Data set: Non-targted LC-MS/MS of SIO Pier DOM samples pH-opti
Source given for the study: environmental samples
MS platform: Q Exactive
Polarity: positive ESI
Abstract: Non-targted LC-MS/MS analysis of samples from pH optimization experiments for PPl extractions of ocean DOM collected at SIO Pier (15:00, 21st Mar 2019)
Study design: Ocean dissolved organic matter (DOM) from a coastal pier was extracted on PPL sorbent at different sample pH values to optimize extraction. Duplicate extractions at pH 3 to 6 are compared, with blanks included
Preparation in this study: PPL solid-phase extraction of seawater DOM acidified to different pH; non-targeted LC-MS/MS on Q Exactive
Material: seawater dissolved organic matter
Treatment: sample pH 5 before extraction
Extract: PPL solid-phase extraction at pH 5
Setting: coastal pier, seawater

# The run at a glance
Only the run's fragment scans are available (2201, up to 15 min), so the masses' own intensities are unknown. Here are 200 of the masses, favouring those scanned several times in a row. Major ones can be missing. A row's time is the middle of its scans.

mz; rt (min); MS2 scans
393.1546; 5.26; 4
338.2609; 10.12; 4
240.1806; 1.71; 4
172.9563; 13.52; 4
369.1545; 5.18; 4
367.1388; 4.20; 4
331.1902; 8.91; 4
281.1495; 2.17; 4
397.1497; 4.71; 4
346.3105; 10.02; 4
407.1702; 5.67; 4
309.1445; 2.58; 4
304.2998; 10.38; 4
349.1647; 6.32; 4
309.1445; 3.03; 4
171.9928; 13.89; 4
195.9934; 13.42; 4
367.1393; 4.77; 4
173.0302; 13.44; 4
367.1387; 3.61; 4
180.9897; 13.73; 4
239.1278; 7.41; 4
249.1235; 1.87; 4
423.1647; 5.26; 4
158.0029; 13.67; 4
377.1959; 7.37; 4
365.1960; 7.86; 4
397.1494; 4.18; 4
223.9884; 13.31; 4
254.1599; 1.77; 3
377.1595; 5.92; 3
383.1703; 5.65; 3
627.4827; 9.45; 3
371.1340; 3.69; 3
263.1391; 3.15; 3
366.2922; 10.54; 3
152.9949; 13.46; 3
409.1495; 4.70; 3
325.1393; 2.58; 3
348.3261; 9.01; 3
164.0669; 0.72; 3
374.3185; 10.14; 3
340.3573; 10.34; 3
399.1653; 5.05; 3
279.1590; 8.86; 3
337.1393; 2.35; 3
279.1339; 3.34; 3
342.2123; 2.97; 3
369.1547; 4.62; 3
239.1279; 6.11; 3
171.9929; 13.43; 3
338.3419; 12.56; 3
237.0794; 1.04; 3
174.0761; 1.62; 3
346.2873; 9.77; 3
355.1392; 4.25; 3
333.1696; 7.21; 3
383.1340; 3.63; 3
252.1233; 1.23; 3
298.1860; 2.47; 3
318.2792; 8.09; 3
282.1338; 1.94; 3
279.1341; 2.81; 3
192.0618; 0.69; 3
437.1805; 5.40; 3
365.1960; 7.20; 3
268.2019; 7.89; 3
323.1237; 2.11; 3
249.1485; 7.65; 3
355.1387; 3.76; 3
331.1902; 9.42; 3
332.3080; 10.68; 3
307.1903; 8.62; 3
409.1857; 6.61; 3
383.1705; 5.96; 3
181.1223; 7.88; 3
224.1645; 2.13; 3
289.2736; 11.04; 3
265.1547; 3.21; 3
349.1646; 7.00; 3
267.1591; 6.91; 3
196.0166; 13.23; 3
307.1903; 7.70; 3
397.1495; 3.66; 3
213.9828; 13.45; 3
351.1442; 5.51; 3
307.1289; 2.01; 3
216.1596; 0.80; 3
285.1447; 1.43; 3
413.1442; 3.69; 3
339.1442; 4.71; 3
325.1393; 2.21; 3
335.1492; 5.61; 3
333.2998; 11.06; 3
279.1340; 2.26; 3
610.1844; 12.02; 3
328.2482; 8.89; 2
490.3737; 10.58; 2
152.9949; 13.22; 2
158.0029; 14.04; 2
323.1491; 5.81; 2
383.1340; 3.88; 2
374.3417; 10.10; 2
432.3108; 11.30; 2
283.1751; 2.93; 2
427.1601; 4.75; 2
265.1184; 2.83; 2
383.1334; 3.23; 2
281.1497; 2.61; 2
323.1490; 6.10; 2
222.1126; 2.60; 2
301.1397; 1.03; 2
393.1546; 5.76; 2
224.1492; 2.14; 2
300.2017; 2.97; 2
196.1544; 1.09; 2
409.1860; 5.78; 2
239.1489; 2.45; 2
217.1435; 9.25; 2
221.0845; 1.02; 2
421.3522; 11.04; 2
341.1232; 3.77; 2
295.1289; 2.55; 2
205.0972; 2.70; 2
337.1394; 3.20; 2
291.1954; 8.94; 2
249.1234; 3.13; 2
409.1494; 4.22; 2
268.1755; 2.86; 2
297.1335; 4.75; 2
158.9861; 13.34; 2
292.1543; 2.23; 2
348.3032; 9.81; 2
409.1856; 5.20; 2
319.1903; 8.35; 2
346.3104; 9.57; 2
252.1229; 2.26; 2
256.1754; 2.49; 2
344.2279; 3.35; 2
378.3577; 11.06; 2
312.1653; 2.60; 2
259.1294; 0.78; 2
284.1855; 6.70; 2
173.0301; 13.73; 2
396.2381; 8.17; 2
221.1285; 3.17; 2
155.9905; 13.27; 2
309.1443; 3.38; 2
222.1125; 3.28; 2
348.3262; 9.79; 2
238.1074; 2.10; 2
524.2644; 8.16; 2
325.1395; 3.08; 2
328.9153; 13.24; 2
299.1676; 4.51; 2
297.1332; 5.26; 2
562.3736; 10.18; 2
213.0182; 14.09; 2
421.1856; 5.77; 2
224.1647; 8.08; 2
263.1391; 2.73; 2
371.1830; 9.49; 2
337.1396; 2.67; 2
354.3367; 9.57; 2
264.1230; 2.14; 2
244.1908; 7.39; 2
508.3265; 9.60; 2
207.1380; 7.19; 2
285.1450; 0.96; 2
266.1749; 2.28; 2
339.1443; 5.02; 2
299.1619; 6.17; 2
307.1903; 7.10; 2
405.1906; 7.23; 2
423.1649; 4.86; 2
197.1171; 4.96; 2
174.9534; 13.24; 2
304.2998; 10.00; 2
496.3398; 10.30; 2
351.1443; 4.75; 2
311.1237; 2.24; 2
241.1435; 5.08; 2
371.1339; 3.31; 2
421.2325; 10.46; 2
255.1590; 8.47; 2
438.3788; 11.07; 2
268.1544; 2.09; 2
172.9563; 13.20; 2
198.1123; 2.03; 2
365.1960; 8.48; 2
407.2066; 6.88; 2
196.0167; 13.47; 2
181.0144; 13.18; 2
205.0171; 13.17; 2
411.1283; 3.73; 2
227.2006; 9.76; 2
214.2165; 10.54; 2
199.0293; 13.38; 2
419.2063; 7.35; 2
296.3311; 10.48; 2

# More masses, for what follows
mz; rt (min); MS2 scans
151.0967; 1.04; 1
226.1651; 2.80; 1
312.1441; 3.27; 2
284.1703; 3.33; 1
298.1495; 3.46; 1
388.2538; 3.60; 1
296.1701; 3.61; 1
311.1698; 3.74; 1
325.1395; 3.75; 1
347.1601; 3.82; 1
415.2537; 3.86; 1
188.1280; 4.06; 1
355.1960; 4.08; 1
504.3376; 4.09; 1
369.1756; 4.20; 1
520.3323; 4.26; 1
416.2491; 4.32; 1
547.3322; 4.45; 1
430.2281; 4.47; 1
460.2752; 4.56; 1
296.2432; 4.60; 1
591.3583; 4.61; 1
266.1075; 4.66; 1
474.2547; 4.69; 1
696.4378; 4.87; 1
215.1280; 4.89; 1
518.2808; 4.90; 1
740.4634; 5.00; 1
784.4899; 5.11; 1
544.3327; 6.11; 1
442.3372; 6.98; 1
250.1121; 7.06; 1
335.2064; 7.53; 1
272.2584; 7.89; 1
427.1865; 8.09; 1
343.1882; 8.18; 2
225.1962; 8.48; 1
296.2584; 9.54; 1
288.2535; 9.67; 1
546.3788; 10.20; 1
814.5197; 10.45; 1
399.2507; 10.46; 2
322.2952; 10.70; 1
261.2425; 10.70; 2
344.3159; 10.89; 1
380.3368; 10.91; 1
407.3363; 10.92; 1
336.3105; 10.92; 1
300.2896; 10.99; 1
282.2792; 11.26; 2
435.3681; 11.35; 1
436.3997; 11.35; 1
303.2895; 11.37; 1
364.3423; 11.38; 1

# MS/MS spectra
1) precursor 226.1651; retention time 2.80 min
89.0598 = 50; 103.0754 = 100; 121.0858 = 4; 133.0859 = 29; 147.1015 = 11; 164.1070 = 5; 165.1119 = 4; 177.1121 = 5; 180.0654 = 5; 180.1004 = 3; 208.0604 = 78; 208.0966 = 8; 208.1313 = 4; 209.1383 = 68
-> Tentatively COCCOCCOCCOCCO (C9H20O5, [M+NH4]+). Class: Organooxygen compounds.
Ranked candidates for C9H20O5 [M+NH4]+:
COCCOCCOCCOCCO 0.70
not listed 0.30
Peak assignments:
89.0598 C4H9O2+
103.0754 C5H11O2+
133.0859 C6H13O3+
147.1015 C7H15O3+
165.1119 C7H17O4+ loss of C2H7NO
177.1121 C8H17O4+
209.1383 C9H21O5+ loss of NH3

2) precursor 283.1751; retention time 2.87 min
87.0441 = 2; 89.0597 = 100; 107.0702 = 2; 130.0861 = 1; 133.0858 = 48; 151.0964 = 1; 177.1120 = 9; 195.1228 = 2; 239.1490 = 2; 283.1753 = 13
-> [M+H]+, C12H26O7, OCCOCCOCCOCCOCCOCCO, Hexaethylene glycol [level 2]. Class: Organic oxygen compounds > Organooxygen compounds.
Peak assignments:
87.0441 C4H7O2+
89.0597 C4H9O2+ (*CCOCCO)
133.0858 C6H13O3+ (*CCOCCOCCO)
151.0964 C6H15O4+ (*OCCOCCOCCO)
177.1120 C8H17O4+ (*CCOCCOCCOCCO)
195.1228 C8H19O5+ (*OCCOCCOCCOCCO)
239.1490 C10H23O6+ loss of C2H4O
283.1753 C12H27O7+ precursor

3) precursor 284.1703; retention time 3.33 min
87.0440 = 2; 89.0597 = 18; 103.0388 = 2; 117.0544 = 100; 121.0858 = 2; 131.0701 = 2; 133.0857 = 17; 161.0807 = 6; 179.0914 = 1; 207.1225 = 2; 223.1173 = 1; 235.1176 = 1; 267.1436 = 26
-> Tentatively COC(=O)COCCOCCOCCOCCO (C11H22O7, [M+NH4]+). Class: Carboxylic acids and derivatives.
Ranked candidates for C11H22O7 [M+NH4]+:
COC(=O)COCCOCCOCCOCCO 0.69
not listed 0.31
Peak assignments:
89.0597 C4H9O2+
117.0544 C5H9O3+
133.0857 C6H13O3+
267.1436 C11H23O7+ loss of NH3

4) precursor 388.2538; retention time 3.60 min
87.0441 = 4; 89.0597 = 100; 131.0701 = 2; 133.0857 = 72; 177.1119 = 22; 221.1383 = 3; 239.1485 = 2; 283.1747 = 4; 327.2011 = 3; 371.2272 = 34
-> [M+NH4]+ of C16H34O9: Octaethylene glycol, OCCOCCOCCOCCOCCOCCOCCOCCO. Class: Organooxygen compounds.
Ranked candidates for C16H34O9 [M+NH4]+:
Octaethylene glycol, OCCOCCOCCOCCOCCOCCOCCOCCO 0.92
not listed 0.08
Peak assignments:
89.0597 C4H9O2+ (*CCOCCO)
133.0857 C6H13O3+ (*CCOCCOCCO)
177.1119 C8H17O4+ (*CCOCCOCCOCCO)
371.2272 C16H35O9+ loss of NH3

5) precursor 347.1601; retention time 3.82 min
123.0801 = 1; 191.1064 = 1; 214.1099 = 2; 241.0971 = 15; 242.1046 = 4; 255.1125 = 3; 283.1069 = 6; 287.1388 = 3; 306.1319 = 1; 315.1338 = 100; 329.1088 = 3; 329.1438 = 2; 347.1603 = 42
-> Tentatively COc1cc(-c2nc3c(n2O)C(=O)CC(C)(C)C3)cc(OC)c1OC or a related isomer (C18H22N2O5, [M+H]+).
Peak assignments:
241.0971 C14H13N2O2+
283.1069 C16H15N2O3+
315.1338 C17H19N2O4+ loss of CH4O
347.1603 C18H23N2O5+ precursor

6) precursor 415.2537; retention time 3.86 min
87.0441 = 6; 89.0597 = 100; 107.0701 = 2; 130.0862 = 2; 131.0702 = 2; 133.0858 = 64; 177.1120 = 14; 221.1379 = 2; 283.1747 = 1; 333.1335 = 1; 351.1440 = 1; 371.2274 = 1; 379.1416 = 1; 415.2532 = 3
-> [M+H]+ of C18H38O10. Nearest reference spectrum Nonaethylene glycol, OCCOCCOCCOCCOCCOCCOCCOCCOCCO; the fit is partial, so an isomer is as likely. Class: Organic oxygen compounds / Organooxygen compounds.
Peak assignments:
87.0441 C4H7O2+
89.0597 C4H9O2+
107.0701 C4H11O3+
131.0702 C6H11O3+
133.0858 C6H13O3+
177.1120 C8H17O4+
221.1379 C10H21O5+
283.1747 C12H27O7+
371.2274 C16H35O9+ loss of C2H4O
415.2532 C18H39O10+ precursor

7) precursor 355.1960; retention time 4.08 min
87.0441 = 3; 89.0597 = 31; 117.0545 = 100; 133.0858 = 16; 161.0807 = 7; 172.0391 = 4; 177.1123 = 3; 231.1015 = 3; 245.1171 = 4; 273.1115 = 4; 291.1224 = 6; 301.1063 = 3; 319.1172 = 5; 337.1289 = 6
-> Tentatively COC(=O)COCCOCCOCCOCCOCCOCCO or a related isomer (C15H30O9, [M+H]+). Class: Carboxylic acids and derivatives.
Ranked candidates for C15H30O9 [M+H]+:
COC(=O)COCCOCCOCCOCCOCCOCCO 0.27
not listed 0.73
Peak assignments:
89.0597 C4H9O2+
117.0545 C5H9O3+
133.0858 C6H13O3+
161.0807 C7H13O4+

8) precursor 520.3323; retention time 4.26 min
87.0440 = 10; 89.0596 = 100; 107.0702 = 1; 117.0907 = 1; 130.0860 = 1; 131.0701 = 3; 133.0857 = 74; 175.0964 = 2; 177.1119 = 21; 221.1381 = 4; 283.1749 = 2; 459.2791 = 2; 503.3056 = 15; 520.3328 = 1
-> Neutral formula C22H46O12 ([M+NH4]+); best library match undecaethylene glycol, SMILES OCCOCCOCCOCCOCCOCCOCCOCCOCCOCCOCCO. Compound class: Organic oxygen compounds / Organooxygen compounds.
Peak assignments:
87.0440 C4H7O2+
89.0596 C4H9O2+ (*CCOCCO)
131.0701 C6H11O3+
133.0857 C6H13O3+ (*CCOCCOCCO)
175.0964 C8H15O4+
177.1119 C8H17O4+ (*CCOCCOCCOCCO)
221.1381 C10H21O5+ (*CCOCCOCCOCCOCCO)
503.3056 C22H47O12+ loss of NH3
520.3328 C22H50NO12+ precursor

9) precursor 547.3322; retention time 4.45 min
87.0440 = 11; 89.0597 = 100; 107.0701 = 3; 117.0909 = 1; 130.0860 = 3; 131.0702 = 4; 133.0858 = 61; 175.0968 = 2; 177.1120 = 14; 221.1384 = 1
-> [M+H]+ of C24H50O13, probably dodecaethylene glycol, OCCOCCOCCOCCOCCOCCOCCOCCOCCOCCOCCOCCO. Class: Organooxygen compounds.
Ranked candidates for C24H50O13 [M+H]+:
dodecaethylene glycol, OCCOCCOCCOCCOCCOCCOCCOCCOCCOCCOCCOCCO 0.84
not listed 0.16
Peak assignments:
87.0440 C4H7O2+
89.0597 C4H9O2+ (*CCOCCO)
133.0858 C6H13O3+ (*CCOCCOCCO)
177.1120 C8H17O4+ (*CCOCCOCCOCCO)

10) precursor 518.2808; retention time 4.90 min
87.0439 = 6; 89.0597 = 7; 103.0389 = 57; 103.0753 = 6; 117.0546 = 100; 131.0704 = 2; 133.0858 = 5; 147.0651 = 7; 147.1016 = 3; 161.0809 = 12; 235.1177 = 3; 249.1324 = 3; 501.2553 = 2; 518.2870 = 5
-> Tentatively COC(=O)COCCOCCOCCOCCOCCOCCOCCOCCOCC(=O)O (C21H40O13, [M+NH4]+). Class: Carboxylic acids and derivatives.
Ranked candidates for C21H40O13 [M+NH4]+:
COC(=O)COCCOCCOCCOCCOCCOCCOCCOCCOCC(=O)O 0.67
not listed 0.33
Peak assignments:
87.0439 C4H7O2+
89.0597 C4H9O2+
103.0389 C4H7O3+
103.0753 C5H11O2+
117.0546 C5H9O3+
133.0858 C6H13O3+
147.0651 C6H11O4+
161.0809 C7H13O4+

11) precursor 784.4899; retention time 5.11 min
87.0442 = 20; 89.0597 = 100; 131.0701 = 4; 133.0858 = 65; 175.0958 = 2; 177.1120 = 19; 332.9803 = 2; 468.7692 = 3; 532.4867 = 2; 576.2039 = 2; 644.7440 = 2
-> [M+NH4]+ of C34H70O18, probably HO-PEG17-OH, OCCOCCOCCOCCOCCOCCOCCOCCOCCOCCOCCOCCOCCOCCOCCOCCOCCO. Class: Organooxygen compounds.
Ranked candidates for C34H70O18 [M+NH4]+:
HO-PEG17-OH, OCCOCCOCCOCCOCCOCCOCCOCCOCCOCCOCCOCCOCCOCCOCCOCCOCCO 0.87
not listed 0.13
Peak assignments:
87.0442 C4H7O2+
89.0597 C4H9O2+ (*CCOCCO)
133.0858 C6H13O3+ (*CCOCCOCCO)
177.1120 C8H17O4+ (*CCOCCOCCOCCO)

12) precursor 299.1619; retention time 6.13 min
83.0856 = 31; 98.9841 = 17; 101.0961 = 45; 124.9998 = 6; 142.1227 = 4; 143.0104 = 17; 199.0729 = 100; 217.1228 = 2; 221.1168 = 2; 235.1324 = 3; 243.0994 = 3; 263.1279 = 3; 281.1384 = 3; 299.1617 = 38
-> C12H27O6P, [M+H]+: Bis(2-butoxyethyl) hydrogen phosphate or an isomer (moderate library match). CCCCOCCOP(=O)(O)OCCOCCCC.
Peak assignments:
83.0856 C6H11+
98.9841 H4O4P+
101.0961 C6H13O+
143.0104 C2H8O5P+
199.0729 C6H16O5P+
243.0994 C8H20O6P+ loss of C4H8
299.1617 C12H28O6P+ precursor

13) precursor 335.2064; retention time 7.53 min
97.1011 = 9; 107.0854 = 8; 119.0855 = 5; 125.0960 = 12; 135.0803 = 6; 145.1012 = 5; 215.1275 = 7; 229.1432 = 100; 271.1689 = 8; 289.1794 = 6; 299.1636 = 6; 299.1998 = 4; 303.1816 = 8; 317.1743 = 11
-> Tentatively O=C(O)CCCCCCCCC(=O)OCCOCCOCCO or a related isomer (C16H30O7, [M+H]+).
Ranked candidates for C16H30O7 [M+H]+:
O=C(O)CCCCCCCCC(=O)OCCOCCOCCO 0.10
not listed 0.90
Peak assignments:
97.1011 C7H13+
107.0854 C8H11+
119.0855 C9H11+
125.0960 C8H13O+
135.0803 C9H11O+
145.1012 C11H13+
215.1275 C11H19O4+
229.1432 C12H21O4+

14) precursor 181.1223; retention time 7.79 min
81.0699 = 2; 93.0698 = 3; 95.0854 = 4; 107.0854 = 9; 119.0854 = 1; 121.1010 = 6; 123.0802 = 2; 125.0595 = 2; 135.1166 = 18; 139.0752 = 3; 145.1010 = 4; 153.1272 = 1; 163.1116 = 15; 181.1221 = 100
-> C11H16O2, seen as [M+H]+. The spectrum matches Dihydroactinidiolide, CC1(C)CCCC2(C)OC(=O)C=C12 (MSI level 2). Compound class: Benzofurans.
Peak assignments:
81.0699 C6H9+
93.0698 C7H9+ loss of C4H8O2
95.0854 C7H11+ loss of C4H6O2
107.0854 C8H11+ loss of C3H6O2
119.0854 C9H11+ loss of C2H6O2
121.1010 C9H13+ loss of C2H4O2
123.0802 C8H11O+ loss of C3H6O
125.0595 C7H9O2+ loss of C4H8
135.1166 C10H15+ loss of CH2O2
139.0752 C8H11O2+ loss of C3H6
145.1010 C11H13+ loss of 2 H2O
153.1272 C10H17O+ loss of CO
163.1116 C11H15O+ loss of H2O
181.1221 C11H17O2+ precursor

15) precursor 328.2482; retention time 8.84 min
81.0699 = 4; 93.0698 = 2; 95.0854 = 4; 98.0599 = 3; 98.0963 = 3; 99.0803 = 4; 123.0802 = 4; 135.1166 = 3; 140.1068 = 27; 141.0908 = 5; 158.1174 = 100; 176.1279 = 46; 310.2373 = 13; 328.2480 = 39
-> C18H33NO4, [M+H]+: CC(C)CC1NC(=O)CCCCCCCC(C)OC(=O)CC1O or an isomer (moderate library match).
Peak assignments:
123.0802 C8H11O+
135.1166 C10H15+
140.1068 C8H14NO+
158.1174 C8H16NO2+
176.1279 C8H18NO3+
310.2373 C18H32NO3+ loss of H2O
328.2480 C18H34NO4+ precursor

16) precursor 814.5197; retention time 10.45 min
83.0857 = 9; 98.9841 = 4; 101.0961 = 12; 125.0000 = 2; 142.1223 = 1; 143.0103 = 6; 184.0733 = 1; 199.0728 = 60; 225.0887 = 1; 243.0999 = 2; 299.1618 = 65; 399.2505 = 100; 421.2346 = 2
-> [2M+NH4]+ of C18H39O7P, probably Tri(butoxyethyl)phosphate, CCCCOCCOP(=O)(OCCOCCCC)OCCOCCCC. This ion alone may not settle the call.
Peak assignments:
83.0857 C6H11+
101.0961 C6H13O+ (*CCOCCCC)
143.0103 C2H8O5P+
199.0728 C6H16O5P+
299.1618 C12H28O6P+ (*OP(=O)(OCCOCCCC)OCCOCCCC)
399.2505 C18H40O7P+

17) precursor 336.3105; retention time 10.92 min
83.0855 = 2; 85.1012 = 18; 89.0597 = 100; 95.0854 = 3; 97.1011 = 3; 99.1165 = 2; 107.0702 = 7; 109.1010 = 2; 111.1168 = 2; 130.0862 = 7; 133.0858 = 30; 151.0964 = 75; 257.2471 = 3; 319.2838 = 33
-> Likely Triethylene Glycol Monododecyl Ether, CCCCCCCCCCCCOCCOCCOCCO or a close isomer (C18H38O4, [M+NH4]+). Class: Organooxygen compounds.
Peak assignments:
85.1012 C6H13+
107.0702 C4H11O3+
151.0964 C6H15O4+
319.2838 C18H39O4+ loss of NH3

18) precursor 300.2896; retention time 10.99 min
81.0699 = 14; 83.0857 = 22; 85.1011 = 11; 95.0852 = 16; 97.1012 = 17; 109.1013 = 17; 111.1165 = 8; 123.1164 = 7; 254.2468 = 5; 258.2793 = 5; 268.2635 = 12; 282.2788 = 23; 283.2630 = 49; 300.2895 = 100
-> Likely Palmitoylethanolamide, CCCCCCCCCCCCCCCC(=O)NCCO or a close isomer (C18H37NO2, [M+H]+). Class: Organonitrogen compounds.
Peak assignments:
81.0699 C6H9+
83.0857 C6H11+
85.1011 C6H13+
95.0852 C7H11+
97.1012 C7H13+
109.1013 C8H13+
111.1165 C8H15+
123.1164 C9H15+
254.2468 C16H32NO+ loss of C2H6O
258.2793 C16H36NO+ loss of C2H2O
268.2635 C17H34NO+ loss of CH4O
282.2788 C18H36NO+ loss of H2O
283.2630 C18H35O2+ loss of NH3
300.2895 C18H38NO2+ precursor

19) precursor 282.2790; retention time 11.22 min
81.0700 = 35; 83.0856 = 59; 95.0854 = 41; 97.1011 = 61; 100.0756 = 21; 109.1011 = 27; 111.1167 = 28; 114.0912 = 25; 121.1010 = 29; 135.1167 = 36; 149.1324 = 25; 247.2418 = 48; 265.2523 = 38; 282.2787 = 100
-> A weak lead: FA 18:1 amide, C18H35NO, [M+H]+.
Peak assignments:
81.0700 C6H9+
83.0856 C6H11+
95.0854 C7H11+
97.1011 C7H13+
100.0756 C5H10NO+
109.1011 C8H13+
111.1167 C8H15+
114.0912 C6H12NO+
121.1010 C9H13+
135.1167 C10H15+
149.1324 C11H17+
247.2418 C18H31+ loss of H2O + NH3
265.2523 C18H33O+ loss of NH3
282.2787 C18H36NO+ precursor

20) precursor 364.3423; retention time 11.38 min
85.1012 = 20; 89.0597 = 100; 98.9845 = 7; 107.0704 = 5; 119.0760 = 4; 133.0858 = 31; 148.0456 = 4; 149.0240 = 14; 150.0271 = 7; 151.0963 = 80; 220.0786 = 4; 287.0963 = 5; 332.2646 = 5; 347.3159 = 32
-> Tentatively 2-[2-(2-tetradecoxyethoxy)ethoxy]ethanol, CCCCCCCCCCCCCCOCCOCCOCCO or a related isomer (C20H42O4, [M+NH4]+). Class: Organooxygen compounds.
Peak assignments:
85.1012 C6H13+
107.0704 C4H11O3+
151.0963 C6H15O4+
347.3159 C20H43O4+ loss of NH3

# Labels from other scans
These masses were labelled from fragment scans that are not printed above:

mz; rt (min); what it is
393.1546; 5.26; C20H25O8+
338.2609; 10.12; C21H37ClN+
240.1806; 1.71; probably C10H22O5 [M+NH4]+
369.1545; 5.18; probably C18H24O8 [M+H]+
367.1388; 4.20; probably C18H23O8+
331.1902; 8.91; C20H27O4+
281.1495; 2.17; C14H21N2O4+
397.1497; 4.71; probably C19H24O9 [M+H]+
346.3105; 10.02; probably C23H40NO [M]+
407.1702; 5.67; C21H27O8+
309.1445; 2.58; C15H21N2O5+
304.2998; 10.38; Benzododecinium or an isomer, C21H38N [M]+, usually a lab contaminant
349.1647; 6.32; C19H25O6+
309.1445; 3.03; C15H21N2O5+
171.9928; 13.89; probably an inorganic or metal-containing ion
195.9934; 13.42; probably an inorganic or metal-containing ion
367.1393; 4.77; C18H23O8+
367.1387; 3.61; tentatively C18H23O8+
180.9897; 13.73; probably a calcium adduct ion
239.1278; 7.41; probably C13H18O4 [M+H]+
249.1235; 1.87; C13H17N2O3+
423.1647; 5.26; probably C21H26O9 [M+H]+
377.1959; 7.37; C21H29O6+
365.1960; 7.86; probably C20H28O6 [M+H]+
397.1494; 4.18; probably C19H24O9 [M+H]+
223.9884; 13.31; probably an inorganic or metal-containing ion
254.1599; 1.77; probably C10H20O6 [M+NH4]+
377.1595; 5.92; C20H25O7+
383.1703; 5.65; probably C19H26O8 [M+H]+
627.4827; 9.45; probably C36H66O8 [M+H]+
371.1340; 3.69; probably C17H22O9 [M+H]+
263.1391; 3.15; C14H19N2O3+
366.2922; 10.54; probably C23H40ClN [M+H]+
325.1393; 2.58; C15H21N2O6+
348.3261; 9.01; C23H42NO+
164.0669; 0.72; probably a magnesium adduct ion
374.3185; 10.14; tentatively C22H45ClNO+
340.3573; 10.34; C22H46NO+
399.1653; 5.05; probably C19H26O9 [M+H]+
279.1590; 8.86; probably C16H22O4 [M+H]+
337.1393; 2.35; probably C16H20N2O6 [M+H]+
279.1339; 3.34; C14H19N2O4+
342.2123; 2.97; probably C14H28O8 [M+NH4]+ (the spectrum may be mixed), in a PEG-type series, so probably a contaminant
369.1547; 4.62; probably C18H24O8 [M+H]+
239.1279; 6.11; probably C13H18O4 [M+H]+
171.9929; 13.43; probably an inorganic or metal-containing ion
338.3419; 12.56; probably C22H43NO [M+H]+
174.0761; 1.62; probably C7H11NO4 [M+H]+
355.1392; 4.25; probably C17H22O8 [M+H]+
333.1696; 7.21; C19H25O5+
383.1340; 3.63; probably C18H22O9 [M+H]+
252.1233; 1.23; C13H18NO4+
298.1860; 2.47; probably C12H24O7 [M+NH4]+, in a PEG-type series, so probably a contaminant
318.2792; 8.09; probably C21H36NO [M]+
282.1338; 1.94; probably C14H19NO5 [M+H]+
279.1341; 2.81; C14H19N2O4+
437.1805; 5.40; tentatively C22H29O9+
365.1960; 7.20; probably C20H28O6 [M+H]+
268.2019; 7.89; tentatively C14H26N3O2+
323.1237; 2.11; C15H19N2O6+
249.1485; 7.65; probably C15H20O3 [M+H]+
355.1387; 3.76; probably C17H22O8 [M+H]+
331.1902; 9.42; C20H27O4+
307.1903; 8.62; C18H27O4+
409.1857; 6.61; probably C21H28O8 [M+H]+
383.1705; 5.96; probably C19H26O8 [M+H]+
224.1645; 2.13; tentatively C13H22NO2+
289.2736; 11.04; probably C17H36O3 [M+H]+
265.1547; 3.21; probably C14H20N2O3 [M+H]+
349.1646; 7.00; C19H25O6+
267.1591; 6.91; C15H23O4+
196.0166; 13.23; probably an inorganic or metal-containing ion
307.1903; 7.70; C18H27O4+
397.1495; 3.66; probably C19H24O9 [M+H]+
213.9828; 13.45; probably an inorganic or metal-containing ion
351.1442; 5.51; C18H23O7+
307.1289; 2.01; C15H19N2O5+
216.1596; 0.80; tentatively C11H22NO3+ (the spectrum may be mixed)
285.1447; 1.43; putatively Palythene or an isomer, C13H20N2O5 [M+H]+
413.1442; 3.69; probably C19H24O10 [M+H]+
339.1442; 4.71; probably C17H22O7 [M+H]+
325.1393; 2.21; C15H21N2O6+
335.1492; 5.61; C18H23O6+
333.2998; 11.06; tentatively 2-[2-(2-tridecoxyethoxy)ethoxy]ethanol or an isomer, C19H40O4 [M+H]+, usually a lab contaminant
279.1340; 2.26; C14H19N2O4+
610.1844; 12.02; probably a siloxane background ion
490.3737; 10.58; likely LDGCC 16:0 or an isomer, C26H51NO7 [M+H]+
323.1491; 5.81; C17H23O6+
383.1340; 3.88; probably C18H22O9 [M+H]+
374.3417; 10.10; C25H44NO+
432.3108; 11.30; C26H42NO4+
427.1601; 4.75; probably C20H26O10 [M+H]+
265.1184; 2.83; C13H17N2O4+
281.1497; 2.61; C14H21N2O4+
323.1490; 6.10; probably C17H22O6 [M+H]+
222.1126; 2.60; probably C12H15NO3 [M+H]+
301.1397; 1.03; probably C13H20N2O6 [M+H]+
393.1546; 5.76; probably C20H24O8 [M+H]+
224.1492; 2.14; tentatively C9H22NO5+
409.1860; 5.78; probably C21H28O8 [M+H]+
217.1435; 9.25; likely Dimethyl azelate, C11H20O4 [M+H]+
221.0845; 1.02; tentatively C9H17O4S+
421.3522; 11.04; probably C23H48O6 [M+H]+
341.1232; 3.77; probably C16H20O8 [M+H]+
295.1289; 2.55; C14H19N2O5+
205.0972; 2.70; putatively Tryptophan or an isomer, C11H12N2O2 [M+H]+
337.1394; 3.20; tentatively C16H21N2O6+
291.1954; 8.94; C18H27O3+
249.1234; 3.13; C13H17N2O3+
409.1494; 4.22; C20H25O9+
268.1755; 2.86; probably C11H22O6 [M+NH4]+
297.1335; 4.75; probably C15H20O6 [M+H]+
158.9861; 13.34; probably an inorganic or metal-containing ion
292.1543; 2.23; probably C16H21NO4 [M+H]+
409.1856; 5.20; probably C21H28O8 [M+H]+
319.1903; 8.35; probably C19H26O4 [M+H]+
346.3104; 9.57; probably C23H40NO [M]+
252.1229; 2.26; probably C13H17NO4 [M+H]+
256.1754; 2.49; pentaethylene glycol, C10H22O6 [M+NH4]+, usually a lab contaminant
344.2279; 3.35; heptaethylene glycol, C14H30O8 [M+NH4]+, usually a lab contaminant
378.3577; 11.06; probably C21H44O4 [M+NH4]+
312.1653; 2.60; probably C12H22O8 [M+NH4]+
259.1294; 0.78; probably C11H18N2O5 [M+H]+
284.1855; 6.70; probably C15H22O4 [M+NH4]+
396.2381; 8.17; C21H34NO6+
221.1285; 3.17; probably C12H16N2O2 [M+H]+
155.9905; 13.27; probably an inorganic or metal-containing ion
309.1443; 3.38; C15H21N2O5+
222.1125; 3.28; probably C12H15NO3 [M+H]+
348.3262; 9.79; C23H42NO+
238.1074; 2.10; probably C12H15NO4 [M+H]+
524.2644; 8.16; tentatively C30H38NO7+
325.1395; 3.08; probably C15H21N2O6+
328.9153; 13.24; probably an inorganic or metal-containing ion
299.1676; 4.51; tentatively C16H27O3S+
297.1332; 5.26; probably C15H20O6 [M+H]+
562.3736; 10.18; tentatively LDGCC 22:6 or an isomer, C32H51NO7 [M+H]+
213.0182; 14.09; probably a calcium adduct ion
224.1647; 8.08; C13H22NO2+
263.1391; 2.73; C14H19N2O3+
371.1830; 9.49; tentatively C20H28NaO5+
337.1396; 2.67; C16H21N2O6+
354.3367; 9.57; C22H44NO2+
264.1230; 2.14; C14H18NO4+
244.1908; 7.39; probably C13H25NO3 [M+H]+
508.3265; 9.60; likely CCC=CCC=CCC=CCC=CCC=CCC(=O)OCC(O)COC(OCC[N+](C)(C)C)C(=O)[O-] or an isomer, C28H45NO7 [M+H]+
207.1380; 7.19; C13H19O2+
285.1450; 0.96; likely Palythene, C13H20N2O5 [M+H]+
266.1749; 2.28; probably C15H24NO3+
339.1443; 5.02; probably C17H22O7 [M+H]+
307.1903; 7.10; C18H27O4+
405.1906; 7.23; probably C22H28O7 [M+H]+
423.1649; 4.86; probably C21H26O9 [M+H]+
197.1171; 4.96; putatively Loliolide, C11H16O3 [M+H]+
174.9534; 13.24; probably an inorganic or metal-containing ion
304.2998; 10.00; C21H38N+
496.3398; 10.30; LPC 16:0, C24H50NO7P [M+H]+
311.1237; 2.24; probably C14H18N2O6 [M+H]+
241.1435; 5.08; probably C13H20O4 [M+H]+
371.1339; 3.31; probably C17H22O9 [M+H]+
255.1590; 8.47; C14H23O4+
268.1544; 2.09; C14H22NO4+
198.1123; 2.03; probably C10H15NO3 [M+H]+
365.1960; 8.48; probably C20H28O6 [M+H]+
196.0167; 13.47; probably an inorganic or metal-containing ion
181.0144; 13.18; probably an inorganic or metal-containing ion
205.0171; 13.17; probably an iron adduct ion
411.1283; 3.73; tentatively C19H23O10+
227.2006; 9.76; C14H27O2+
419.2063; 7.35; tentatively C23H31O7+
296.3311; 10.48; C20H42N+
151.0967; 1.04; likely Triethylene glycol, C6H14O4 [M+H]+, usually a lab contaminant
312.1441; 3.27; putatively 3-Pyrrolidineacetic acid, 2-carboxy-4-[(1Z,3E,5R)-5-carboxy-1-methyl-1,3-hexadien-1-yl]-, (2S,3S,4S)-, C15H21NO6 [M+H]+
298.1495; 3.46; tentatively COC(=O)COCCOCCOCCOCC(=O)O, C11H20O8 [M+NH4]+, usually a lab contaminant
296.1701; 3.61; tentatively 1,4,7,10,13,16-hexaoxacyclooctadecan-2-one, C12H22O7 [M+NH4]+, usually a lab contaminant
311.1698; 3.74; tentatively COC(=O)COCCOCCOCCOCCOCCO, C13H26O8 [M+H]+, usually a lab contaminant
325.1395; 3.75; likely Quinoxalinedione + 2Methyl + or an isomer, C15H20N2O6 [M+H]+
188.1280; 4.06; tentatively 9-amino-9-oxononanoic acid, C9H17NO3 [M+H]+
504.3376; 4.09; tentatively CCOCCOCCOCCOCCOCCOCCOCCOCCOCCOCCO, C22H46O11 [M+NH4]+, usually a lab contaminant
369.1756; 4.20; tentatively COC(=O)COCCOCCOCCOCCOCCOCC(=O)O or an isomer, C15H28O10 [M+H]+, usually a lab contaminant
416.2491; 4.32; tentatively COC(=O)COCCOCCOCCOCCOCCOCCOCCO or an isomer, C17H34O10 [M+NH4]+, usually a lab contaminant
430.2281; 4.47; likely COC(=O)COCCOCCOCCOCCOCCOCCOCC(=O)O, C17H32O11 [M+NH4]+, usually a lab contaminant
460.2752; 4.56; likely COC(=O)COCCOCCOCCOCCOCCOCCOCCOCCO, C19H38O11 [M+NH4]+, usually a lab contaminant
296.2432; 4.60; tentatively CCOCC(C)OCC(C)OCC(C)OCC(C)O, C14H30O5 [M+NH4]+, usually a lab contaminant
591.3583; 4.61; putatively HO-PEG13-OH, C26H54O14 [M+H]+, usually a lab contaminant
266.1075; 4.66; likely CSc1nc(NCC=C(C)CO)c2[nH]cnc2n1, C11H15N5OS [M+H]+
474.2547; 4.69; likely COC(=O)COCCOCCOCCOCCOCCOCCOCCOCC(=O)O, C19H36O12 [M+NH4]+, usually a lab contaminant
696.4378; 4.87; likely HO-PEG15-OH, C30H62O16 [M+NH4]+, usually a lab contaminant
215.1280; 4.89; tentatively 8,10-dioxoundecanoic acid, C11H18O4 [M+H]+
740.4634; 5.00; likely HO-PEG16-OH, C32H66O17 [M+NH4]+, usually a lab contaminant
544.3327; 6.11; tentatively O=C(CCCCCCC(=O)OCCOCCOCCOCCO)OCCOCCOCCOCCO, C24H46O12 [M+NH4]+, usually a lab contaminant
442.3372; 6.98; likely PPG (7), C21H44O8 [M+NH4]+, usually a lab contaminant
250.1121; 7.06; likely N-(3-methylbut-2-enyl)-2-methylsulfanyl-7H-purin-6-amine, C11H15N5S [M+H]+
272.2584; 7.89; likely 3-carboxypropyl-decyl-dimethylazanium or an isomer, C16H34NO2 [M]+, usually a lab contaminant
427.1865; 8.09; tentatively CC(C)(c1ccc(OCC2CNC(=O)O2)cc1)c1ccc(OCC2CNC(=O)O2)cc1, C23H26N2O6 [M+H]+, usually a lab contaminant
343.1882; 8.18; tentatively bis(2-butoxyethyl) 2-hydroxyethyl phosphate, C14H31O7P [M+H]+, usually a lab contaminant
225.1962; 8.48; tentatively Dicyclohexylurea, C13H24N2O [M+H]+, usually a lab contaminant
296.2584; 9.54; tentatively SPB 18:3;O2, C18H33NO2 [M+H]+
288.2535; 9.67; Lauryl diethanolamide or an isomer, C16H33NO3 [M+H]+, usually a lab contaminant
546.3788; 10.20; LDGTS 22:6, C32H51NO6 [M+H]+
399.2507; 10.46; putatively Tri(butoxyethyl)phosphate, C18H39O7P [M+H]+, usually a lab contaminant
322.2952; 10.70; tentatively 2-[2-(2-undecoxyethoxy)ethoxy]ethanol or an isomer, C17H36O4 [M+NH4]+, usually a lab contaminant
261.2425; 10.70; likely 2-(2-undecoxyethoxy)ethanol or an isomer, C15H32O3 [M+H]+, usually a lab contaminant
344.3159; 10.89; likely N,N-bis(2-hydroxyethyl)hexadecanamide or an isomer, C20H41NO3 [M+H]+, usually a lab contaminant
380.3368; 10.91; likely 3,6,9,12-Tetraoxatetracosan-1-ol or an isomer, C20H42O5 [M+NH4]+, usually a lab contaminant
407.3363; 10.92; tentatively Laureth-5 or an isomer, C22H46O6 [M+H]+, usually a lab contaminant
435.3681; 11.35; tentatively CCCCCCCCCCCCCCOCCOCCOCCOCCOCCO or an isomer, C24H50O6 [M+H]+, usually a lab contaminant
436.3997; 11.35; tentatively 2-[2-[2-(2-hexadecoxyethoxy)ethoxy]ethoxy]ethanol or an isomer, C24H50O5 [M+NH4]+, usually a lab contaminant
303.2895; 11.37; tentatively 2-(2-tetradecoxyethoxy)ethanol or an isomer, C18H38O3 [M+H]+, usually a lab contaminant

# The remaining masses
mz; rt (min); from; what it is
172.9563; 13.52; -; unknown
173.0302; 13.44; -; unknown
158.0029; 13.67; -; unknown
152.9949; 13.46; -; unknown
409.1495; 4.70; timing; probably [M+H-H2O]+ of the molecule that gives 427.1601 (C20H26O10)
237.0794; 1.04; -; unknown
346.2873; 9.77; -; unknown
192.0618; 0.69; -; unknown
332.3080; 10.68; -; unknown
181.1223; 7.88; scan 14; putatively Dihydroactinidiolide, C11H16O2 [M+H]+
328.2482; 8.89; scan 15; tentatively CC(C)CC1NC(=O)CCCCCCCC(C)OC(=O)CC1O or an isomer, C18H33NO4 [M+H]+
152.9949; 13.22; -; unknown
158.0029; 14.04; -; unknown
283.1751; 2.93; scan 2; putatively Hexaethylene glycol, C12H26O7 [M+H]+, usually a lab contaminant
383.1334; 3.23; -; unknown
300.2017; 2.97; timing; probably [M+NH4]+ of the molecule that gives 283.1751 (putatively Hexaethylene glycol), usually a lab contaminant
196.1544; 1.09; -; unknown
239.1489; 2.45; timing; probably [M+H]+ of the molecule that gives 256.1754 (pentaethylene glycol), usually a lab contaminant
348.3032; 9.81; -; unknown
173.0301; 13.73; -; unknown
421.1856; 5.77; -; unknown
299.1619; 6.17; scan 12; tentatively Bis(2-butoxyethyl) hydrogen phosphate or an isomer, C12H27O6P [M+H]+, usually a lab contaminant
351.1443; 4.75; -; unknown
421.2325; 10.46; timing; probably [M+Na]+ of the molecule that gives 399.2507 (putatively Tri(butoxyethyl)phosphate), usually a lab contaminant
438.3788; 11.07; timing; probably [M+NH4]+ of the molecule that gives 421.3522 (C23H48O6)
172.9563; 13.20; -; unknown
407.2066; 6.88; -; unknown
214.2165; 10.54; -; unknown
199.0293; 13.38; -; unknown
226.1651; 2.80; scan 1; tentatively COCCOCCOCCOCCO, C9H20O5 [M+NH4]+, usually a lab contaminant
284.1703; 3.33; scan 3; tentatively COC(=O)COCCOCCOCCOCCO, C11H22O7 [M+NH4]+, usually a lab contaminant
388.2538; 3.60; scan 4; Octaethylene glycol, C16H34O9 [M+NH4]+, usually a lab contaminant
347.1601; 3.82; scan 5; tentatively COc1cc(-c2nc3c(n2O)C(=O)CC(C)(C)C3)cc(OC)c1OC or an isomer, C18H22N2O5 [M+H]+
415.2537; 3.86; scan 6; tentatively Nonaethylene glycol or an isomer, C18H38O10 [M+H]+, usually a lab contaminant
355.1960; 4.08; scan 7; tentatively COC(=O)COCCOCCOCCOCCOCCOCCO or an isomer, C15H30O9 [M+H]+, usually a lab contaminant
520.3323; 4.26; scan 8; putatively undecaethylene glycol, C22H46O12 [M+NH4]+, usually a lab contaminant
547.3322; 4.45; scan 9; likely dodecaethylene glycol, C24H50O13 [M+H]+, usually a lab contaminant
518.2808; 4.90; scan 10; tentatively COC(=O)COCCOCCOCCOCCOCCOCCOCCOCCOCC(=O)O, C21H40O13 [M+NH4]+, usually a lab contaminant
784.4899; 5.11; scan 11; likely HO-PEG17-OH, C34H70O18 [M+NH4]+, usually a lab contaminant
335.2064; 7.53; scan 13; tentatively O=C(O)CCCCCCCCC(=O)OCCOCCOCCO or an isomer, C16H30O7 [M+H]+, usually a lab contaminant
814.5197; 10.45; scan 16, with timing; probably [2M+NH4]+ of the molecule that gives 399.2507 (putatively Tri(butoxyethyl)phosphate), usually a lab contaminant
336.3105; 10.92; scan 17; likely Triethylene Glycol Monododecyl Ether or an isomer, C18H38O4 [M+NH4]+, usually a lab contaminant
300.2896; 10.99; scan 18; likely Palmitoylethanolamide or an isomer, C18H37NO2 [M+H]+
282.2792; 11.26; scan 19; tentatively FA 18:1 amide, C18H35NO [M+H]+, usually a lab contaminant
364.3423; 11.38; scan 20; tentatively 2-[2-(2-tetradecoxyethoxy)ethoxy]ethanol or an isomer, C20H42O4 [M+NH4]+, usually a lab contaminant

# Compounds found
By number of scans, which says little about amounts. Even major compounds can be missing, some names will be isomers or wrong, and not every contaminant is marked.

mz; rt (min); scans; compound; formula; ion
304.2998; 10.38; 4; Benzododecinium or an isomer, usually a lab contaminant; C21H38N; [M]+
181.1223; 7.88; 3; putatively Dihydroactinidiolide; C11H16O2; [M+H]+
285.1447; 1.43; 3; putatively Palythene or an isomer; C13H20N2O5; [M+H]+
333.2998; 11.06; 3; tentatively 2-[2-(2-tridecoxyethoxy)ethoxy]ethanol or an isomer, usually a lab contaminant; C19H40O4; [M+H]+
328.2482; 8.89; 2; tentatively CC(C)CC1NC(=O)CCCCCCCC(C)OC(=O)CC1O or an isomer; C18H33NO4; [M+H]+
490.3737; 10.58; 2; likely LDGCC 16:0 or an isomer; C26H51NO7; [M+H]+
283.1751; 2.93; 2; putatively Hexaethylene glycol, usually a lab contaminant; C12H26O7; [M+H]+
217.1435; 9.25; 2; likely Dimethyl azelate; C11H20O4; [M+H]+
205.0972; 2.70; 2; putatively Tryptophan or an isomer; C11H12N2O2; [M+H]+
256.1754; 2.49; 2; pentaethylene glycol, usually a lab contaminant; C10H22O6; [M+NH4]+
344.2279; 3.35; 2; heptaethylene glycol, usually a lab contaminant; C14H30O8; [M+NH4]+
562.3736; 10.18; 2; tentatively LDGCC 22:6 or an isomer; C32H51NO7; [M+H]+
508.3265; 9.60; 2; likely CCC=CCC=CCC=CCC=CCC=CCC(=O)OCC(O)COC(OCC[N+](C)(C)C)C(=O)[O-] or an isomer; C28H45NO7; [M+H]+
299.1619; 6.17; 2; tentatively Bis(2-butoxyethyl) hydrogen phosphate or an isomer, usually a lab contaminant; C12H27O6P; [M+H]+
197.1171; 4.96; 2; putatively Loliolide; C11H16O3; [M+H]+
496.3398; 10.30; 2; LPC 16:0; C24H50NO7P; [M+H]+
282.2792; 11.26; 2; tentatively FA 18:1 amide, usually a lab contaminant; C18H35NO; [M+H]+
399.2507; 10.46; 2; putatively Tri(butoxyethyl)phosphate, usually a lab contaminant; C18H39O7P; [M+H]+
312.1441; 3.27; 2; putatively 3-Pyrrolidineacetic acid, 2-carboxy-4-[(1Z,3E,5R)-5-carboxy-1-methyl-1,3-hexadien-1-yl]-, (2S,3S,4S)-; C15H21NO6; [M+H]+
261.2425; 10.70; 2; likely 2-(2-undecoxyethoxy)ethanol or an isomer, usually a lab contaminant; C15H32O3; [M+H]+
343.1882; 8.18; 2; tentatively bis(2-butoxyethyl) 2-hydroxyethyl phosphate, usually a lab contaminant; C14H31O7P; [M+H]+
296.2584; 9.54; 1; tentatively SPB 18:3;O2; C18H33NO2; [M+H]+
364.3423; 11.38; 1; tentatively 2-[2-(2-tetradecoxyethoxy)ethoxy]ethanol or an isomer, usually a lab contaminant; C20H42O4; [M+NH4]+
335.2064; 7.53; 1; tentatively O=C(O)CCCCCCCCC(=O)OCCOCCOCCO or an isomer, usually a lab contaminant; C16H30O7; [M+H]+
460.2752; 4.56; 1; likely COC(=O)COCCOCCOCCOCCOCCOCCOCCOCCO, usually a lab contaminant; C19H38O11; [M+NH4]+
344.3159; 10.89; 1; likely N,N-bis(2-hydroxyethyl)hexadecanamide or an isomer, usually a lab contaminant; C20H41NO3; [M+H]+
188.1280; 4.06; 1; tentatively 9-amino-9-oxononanoic acid; C9H17NO3; [M+H]+
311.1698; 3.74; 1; tentatively COC(=O)COCCOCCOCCOCCOCCO, usually a lab contaminant; C13H26O8; [M+H]+
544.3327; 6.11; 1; tentatively O=C(CCCCCCC(=O)OCCOCCOCCOCCO)OCCOCCOCCOCCO, usually a lab contaminant; C24H46O12; [M+NH4]+
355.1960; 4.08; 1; tentatively COC(=O)COCCOCCOCCOCCOCCOCCO or an isomer, usually a lab contaminant; C15H30O9; [M+H]+
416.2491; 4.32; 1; tentatively COC(=O)COCCOCCOCCOCCOCCOCCOCCO or an isomer, usually a lab contaminant; C17H34O10; [M+NH4]+
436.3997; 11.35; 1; tentatively 2-[2-[2-(2-hexadecoxyethoxy)ethoxy]ethoxy]ethanol or an isomer, usually a lab contaminant; C24H50O5; [M+NH4]+
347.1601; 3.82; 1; tentatively COc1cc(-c2nc3c(n2O)C(=O)CC(C)(C)C3)cc(OC)c1OC or an isomer; C18H22N2O5; [M+H]+
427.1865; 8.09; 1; tentatively CC(C)(c1ccc(OCC2CNC(=O)O2)cc1)c1ccc(OCC2CNC(=O)O2)cc1, usually a lab contaminant; C23H26N2O6; [M+H]+
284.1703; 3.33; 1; tentatively COC(=O)COCCOCCOCCOCCO, usually a lab contaminant; C11H22O7; [M+NH4]+
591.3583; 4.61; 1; putatively HO-PEG13-OH, usually a lab contaminant; C26H54O14; [M+H]+
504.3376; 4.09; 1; tentatively CCOCCOCCOCCOCCOCCOCCOCCOCCOCCOCCO, usually a lab contaminant; C22H46O11; [M+NH4]+
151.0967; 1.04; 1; likely Triethylene glycol, usually a lab contaminant; C6H14O4; [M+H]+
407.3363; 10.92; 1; tentatively Laureth-5 or an isomer, usually a lab contaminant; C22H46O6; [M+H]+
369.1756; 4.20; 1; tentatively COC(=O)COCCOCCOCCOCCOCCOCC(=O)O or an isomer, usually a lab contaminant; C15H28O10; [M+H]+
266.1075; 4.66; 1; likely CSc1nc(NCC=C(C)CO)c2[nH]cnc2n1; C11H15N5OS; [M+H]+
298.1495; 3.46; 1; tentatively COC(=O)COCCOCCOCCOCC(=O)O, usually a lab contaminant; C11H20O8; [M+NH4]+
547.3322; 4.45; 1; likely dodecaethylene glycol, usually a lab contaminant; C24H50O13; [M+H]+
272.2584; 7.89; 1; likely 3-carboxypropyl-decyl-dimethylazanium or an isomer, usually a lab contaminant; C16H34NO2; [M]+
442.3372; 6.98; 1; likely PPG (7), usually a lab contaminant; C21H44O8; [M+NH4]+
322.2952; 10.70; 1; tentatively 2-[2-(2-undecoxyethoxy)ethoxy]ethanol or an isomer, usually a lab contaminant; C17H36O4; [M+NH4]+
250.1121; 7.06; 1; likely N-(3-methylbut-2-enyl)-2-methylsulfanyl-7H-purin-6-amine; C11H15N5S; [M+H]+
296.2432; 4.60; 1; tentatively CCOCC(C)OCC(C)OCC(C)OCC(C)O, usually a lab contaminant; C14H30O5; [M+NH4]+
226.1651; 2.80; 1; tentatively COCCOCCOCCOCCO, usually a lab contaminant; C9H20O5; [M+NH4]+
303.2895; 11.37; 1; tentatively 2-(2-tetradecoxyethoxy)ethanol or an isomer, usually a lab contaminant; C18H38O3; [M+H]+
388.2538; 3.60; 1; Octaethylene glycol, usually a lab contaminant; C16H34O9; [M+NH4]+
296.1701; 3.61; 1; tentatively 1,4,7,10,13,16-hexaoxacyclooctadecan-2-one, usually a lab contaminant; C12H22O7; [M+NH4]+
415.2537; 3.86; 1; tentatively Nonaethylene glycol or an isomer, usually a lab contaminant; C18H38O10; [M+H]+
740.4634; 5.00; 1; likely HO-PEG16-OH, usually a lab contaminant; C32H66O17; [M+NH4]+
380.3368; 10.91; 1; likely 3,6,9,12-Tetraoxatetracosan-1-ol or an isomer, usually a lab contaminant; C20H42O5; [M+NH4]+
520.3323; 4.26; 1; putatively undecaethylene glycol, usually a lab contaminant; C22H46O12; [M+NH4]+
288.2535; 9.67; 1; Lauryl diethanolamide or an isomer, usually a lab contaminant; C16H33NO3; [M+H]+
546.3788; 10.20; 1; LDGTS 22:6; C32H51NO6; [M+H]+
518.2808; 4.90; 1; tentatively COC(=O)COCCOCCOCCOCCOCCOCCOCCOCCOCC(=O)O, usually a lab contaminant; C21H40O13; [M+NH4]+
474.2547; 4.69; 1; likely COC(=O)COCCOCCOCCOCCOCCOCCOCCOCC(=O)O, usually a lab contaminant; C19H36O12; [M+NH4]+
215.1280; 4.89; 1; tentatively 8,10-dioxoundecanoic acid; C11H18O4; [M+H]+
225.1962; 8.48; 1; tentatively Dicyclohexylurea, usually a lab contaminant; C13H24N2O; [M+H]+
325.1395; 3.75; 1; likely Quinoxalinedione + 2Methyl + or an isomer; C15H20N2O6; [M+H]+
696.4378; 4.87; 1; likely HO-PEG15-OH, usually a lab contaminant; C30H62O16; [M+NH4]+
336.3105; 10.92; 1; likely Triethylene Glycol Monododecyl Ether or an isomer, usually a lab contaminant; C18H38O4; [M+NH4]+
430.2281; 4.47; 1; likely COC(=O)COCCOCCOCCOCCOCCOCCOCC(=O)O, usually a lab contaminant; C17H32O11; [M+NH4]+
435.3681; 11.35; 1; tentatively CCCCCCCCCCCCCCOCCOCCOCCOCCOCCO or an isomer, usually a lab contaminant; C24H50O6; [M+H]+
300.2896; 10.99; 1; likely Palmitoylethanolamide or an isomer; C18H37NO2; [M+H]+
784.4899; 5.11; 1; likely HO-PEG17-OH, usually a lab contaminant; C34H70O18; [M+NH4]+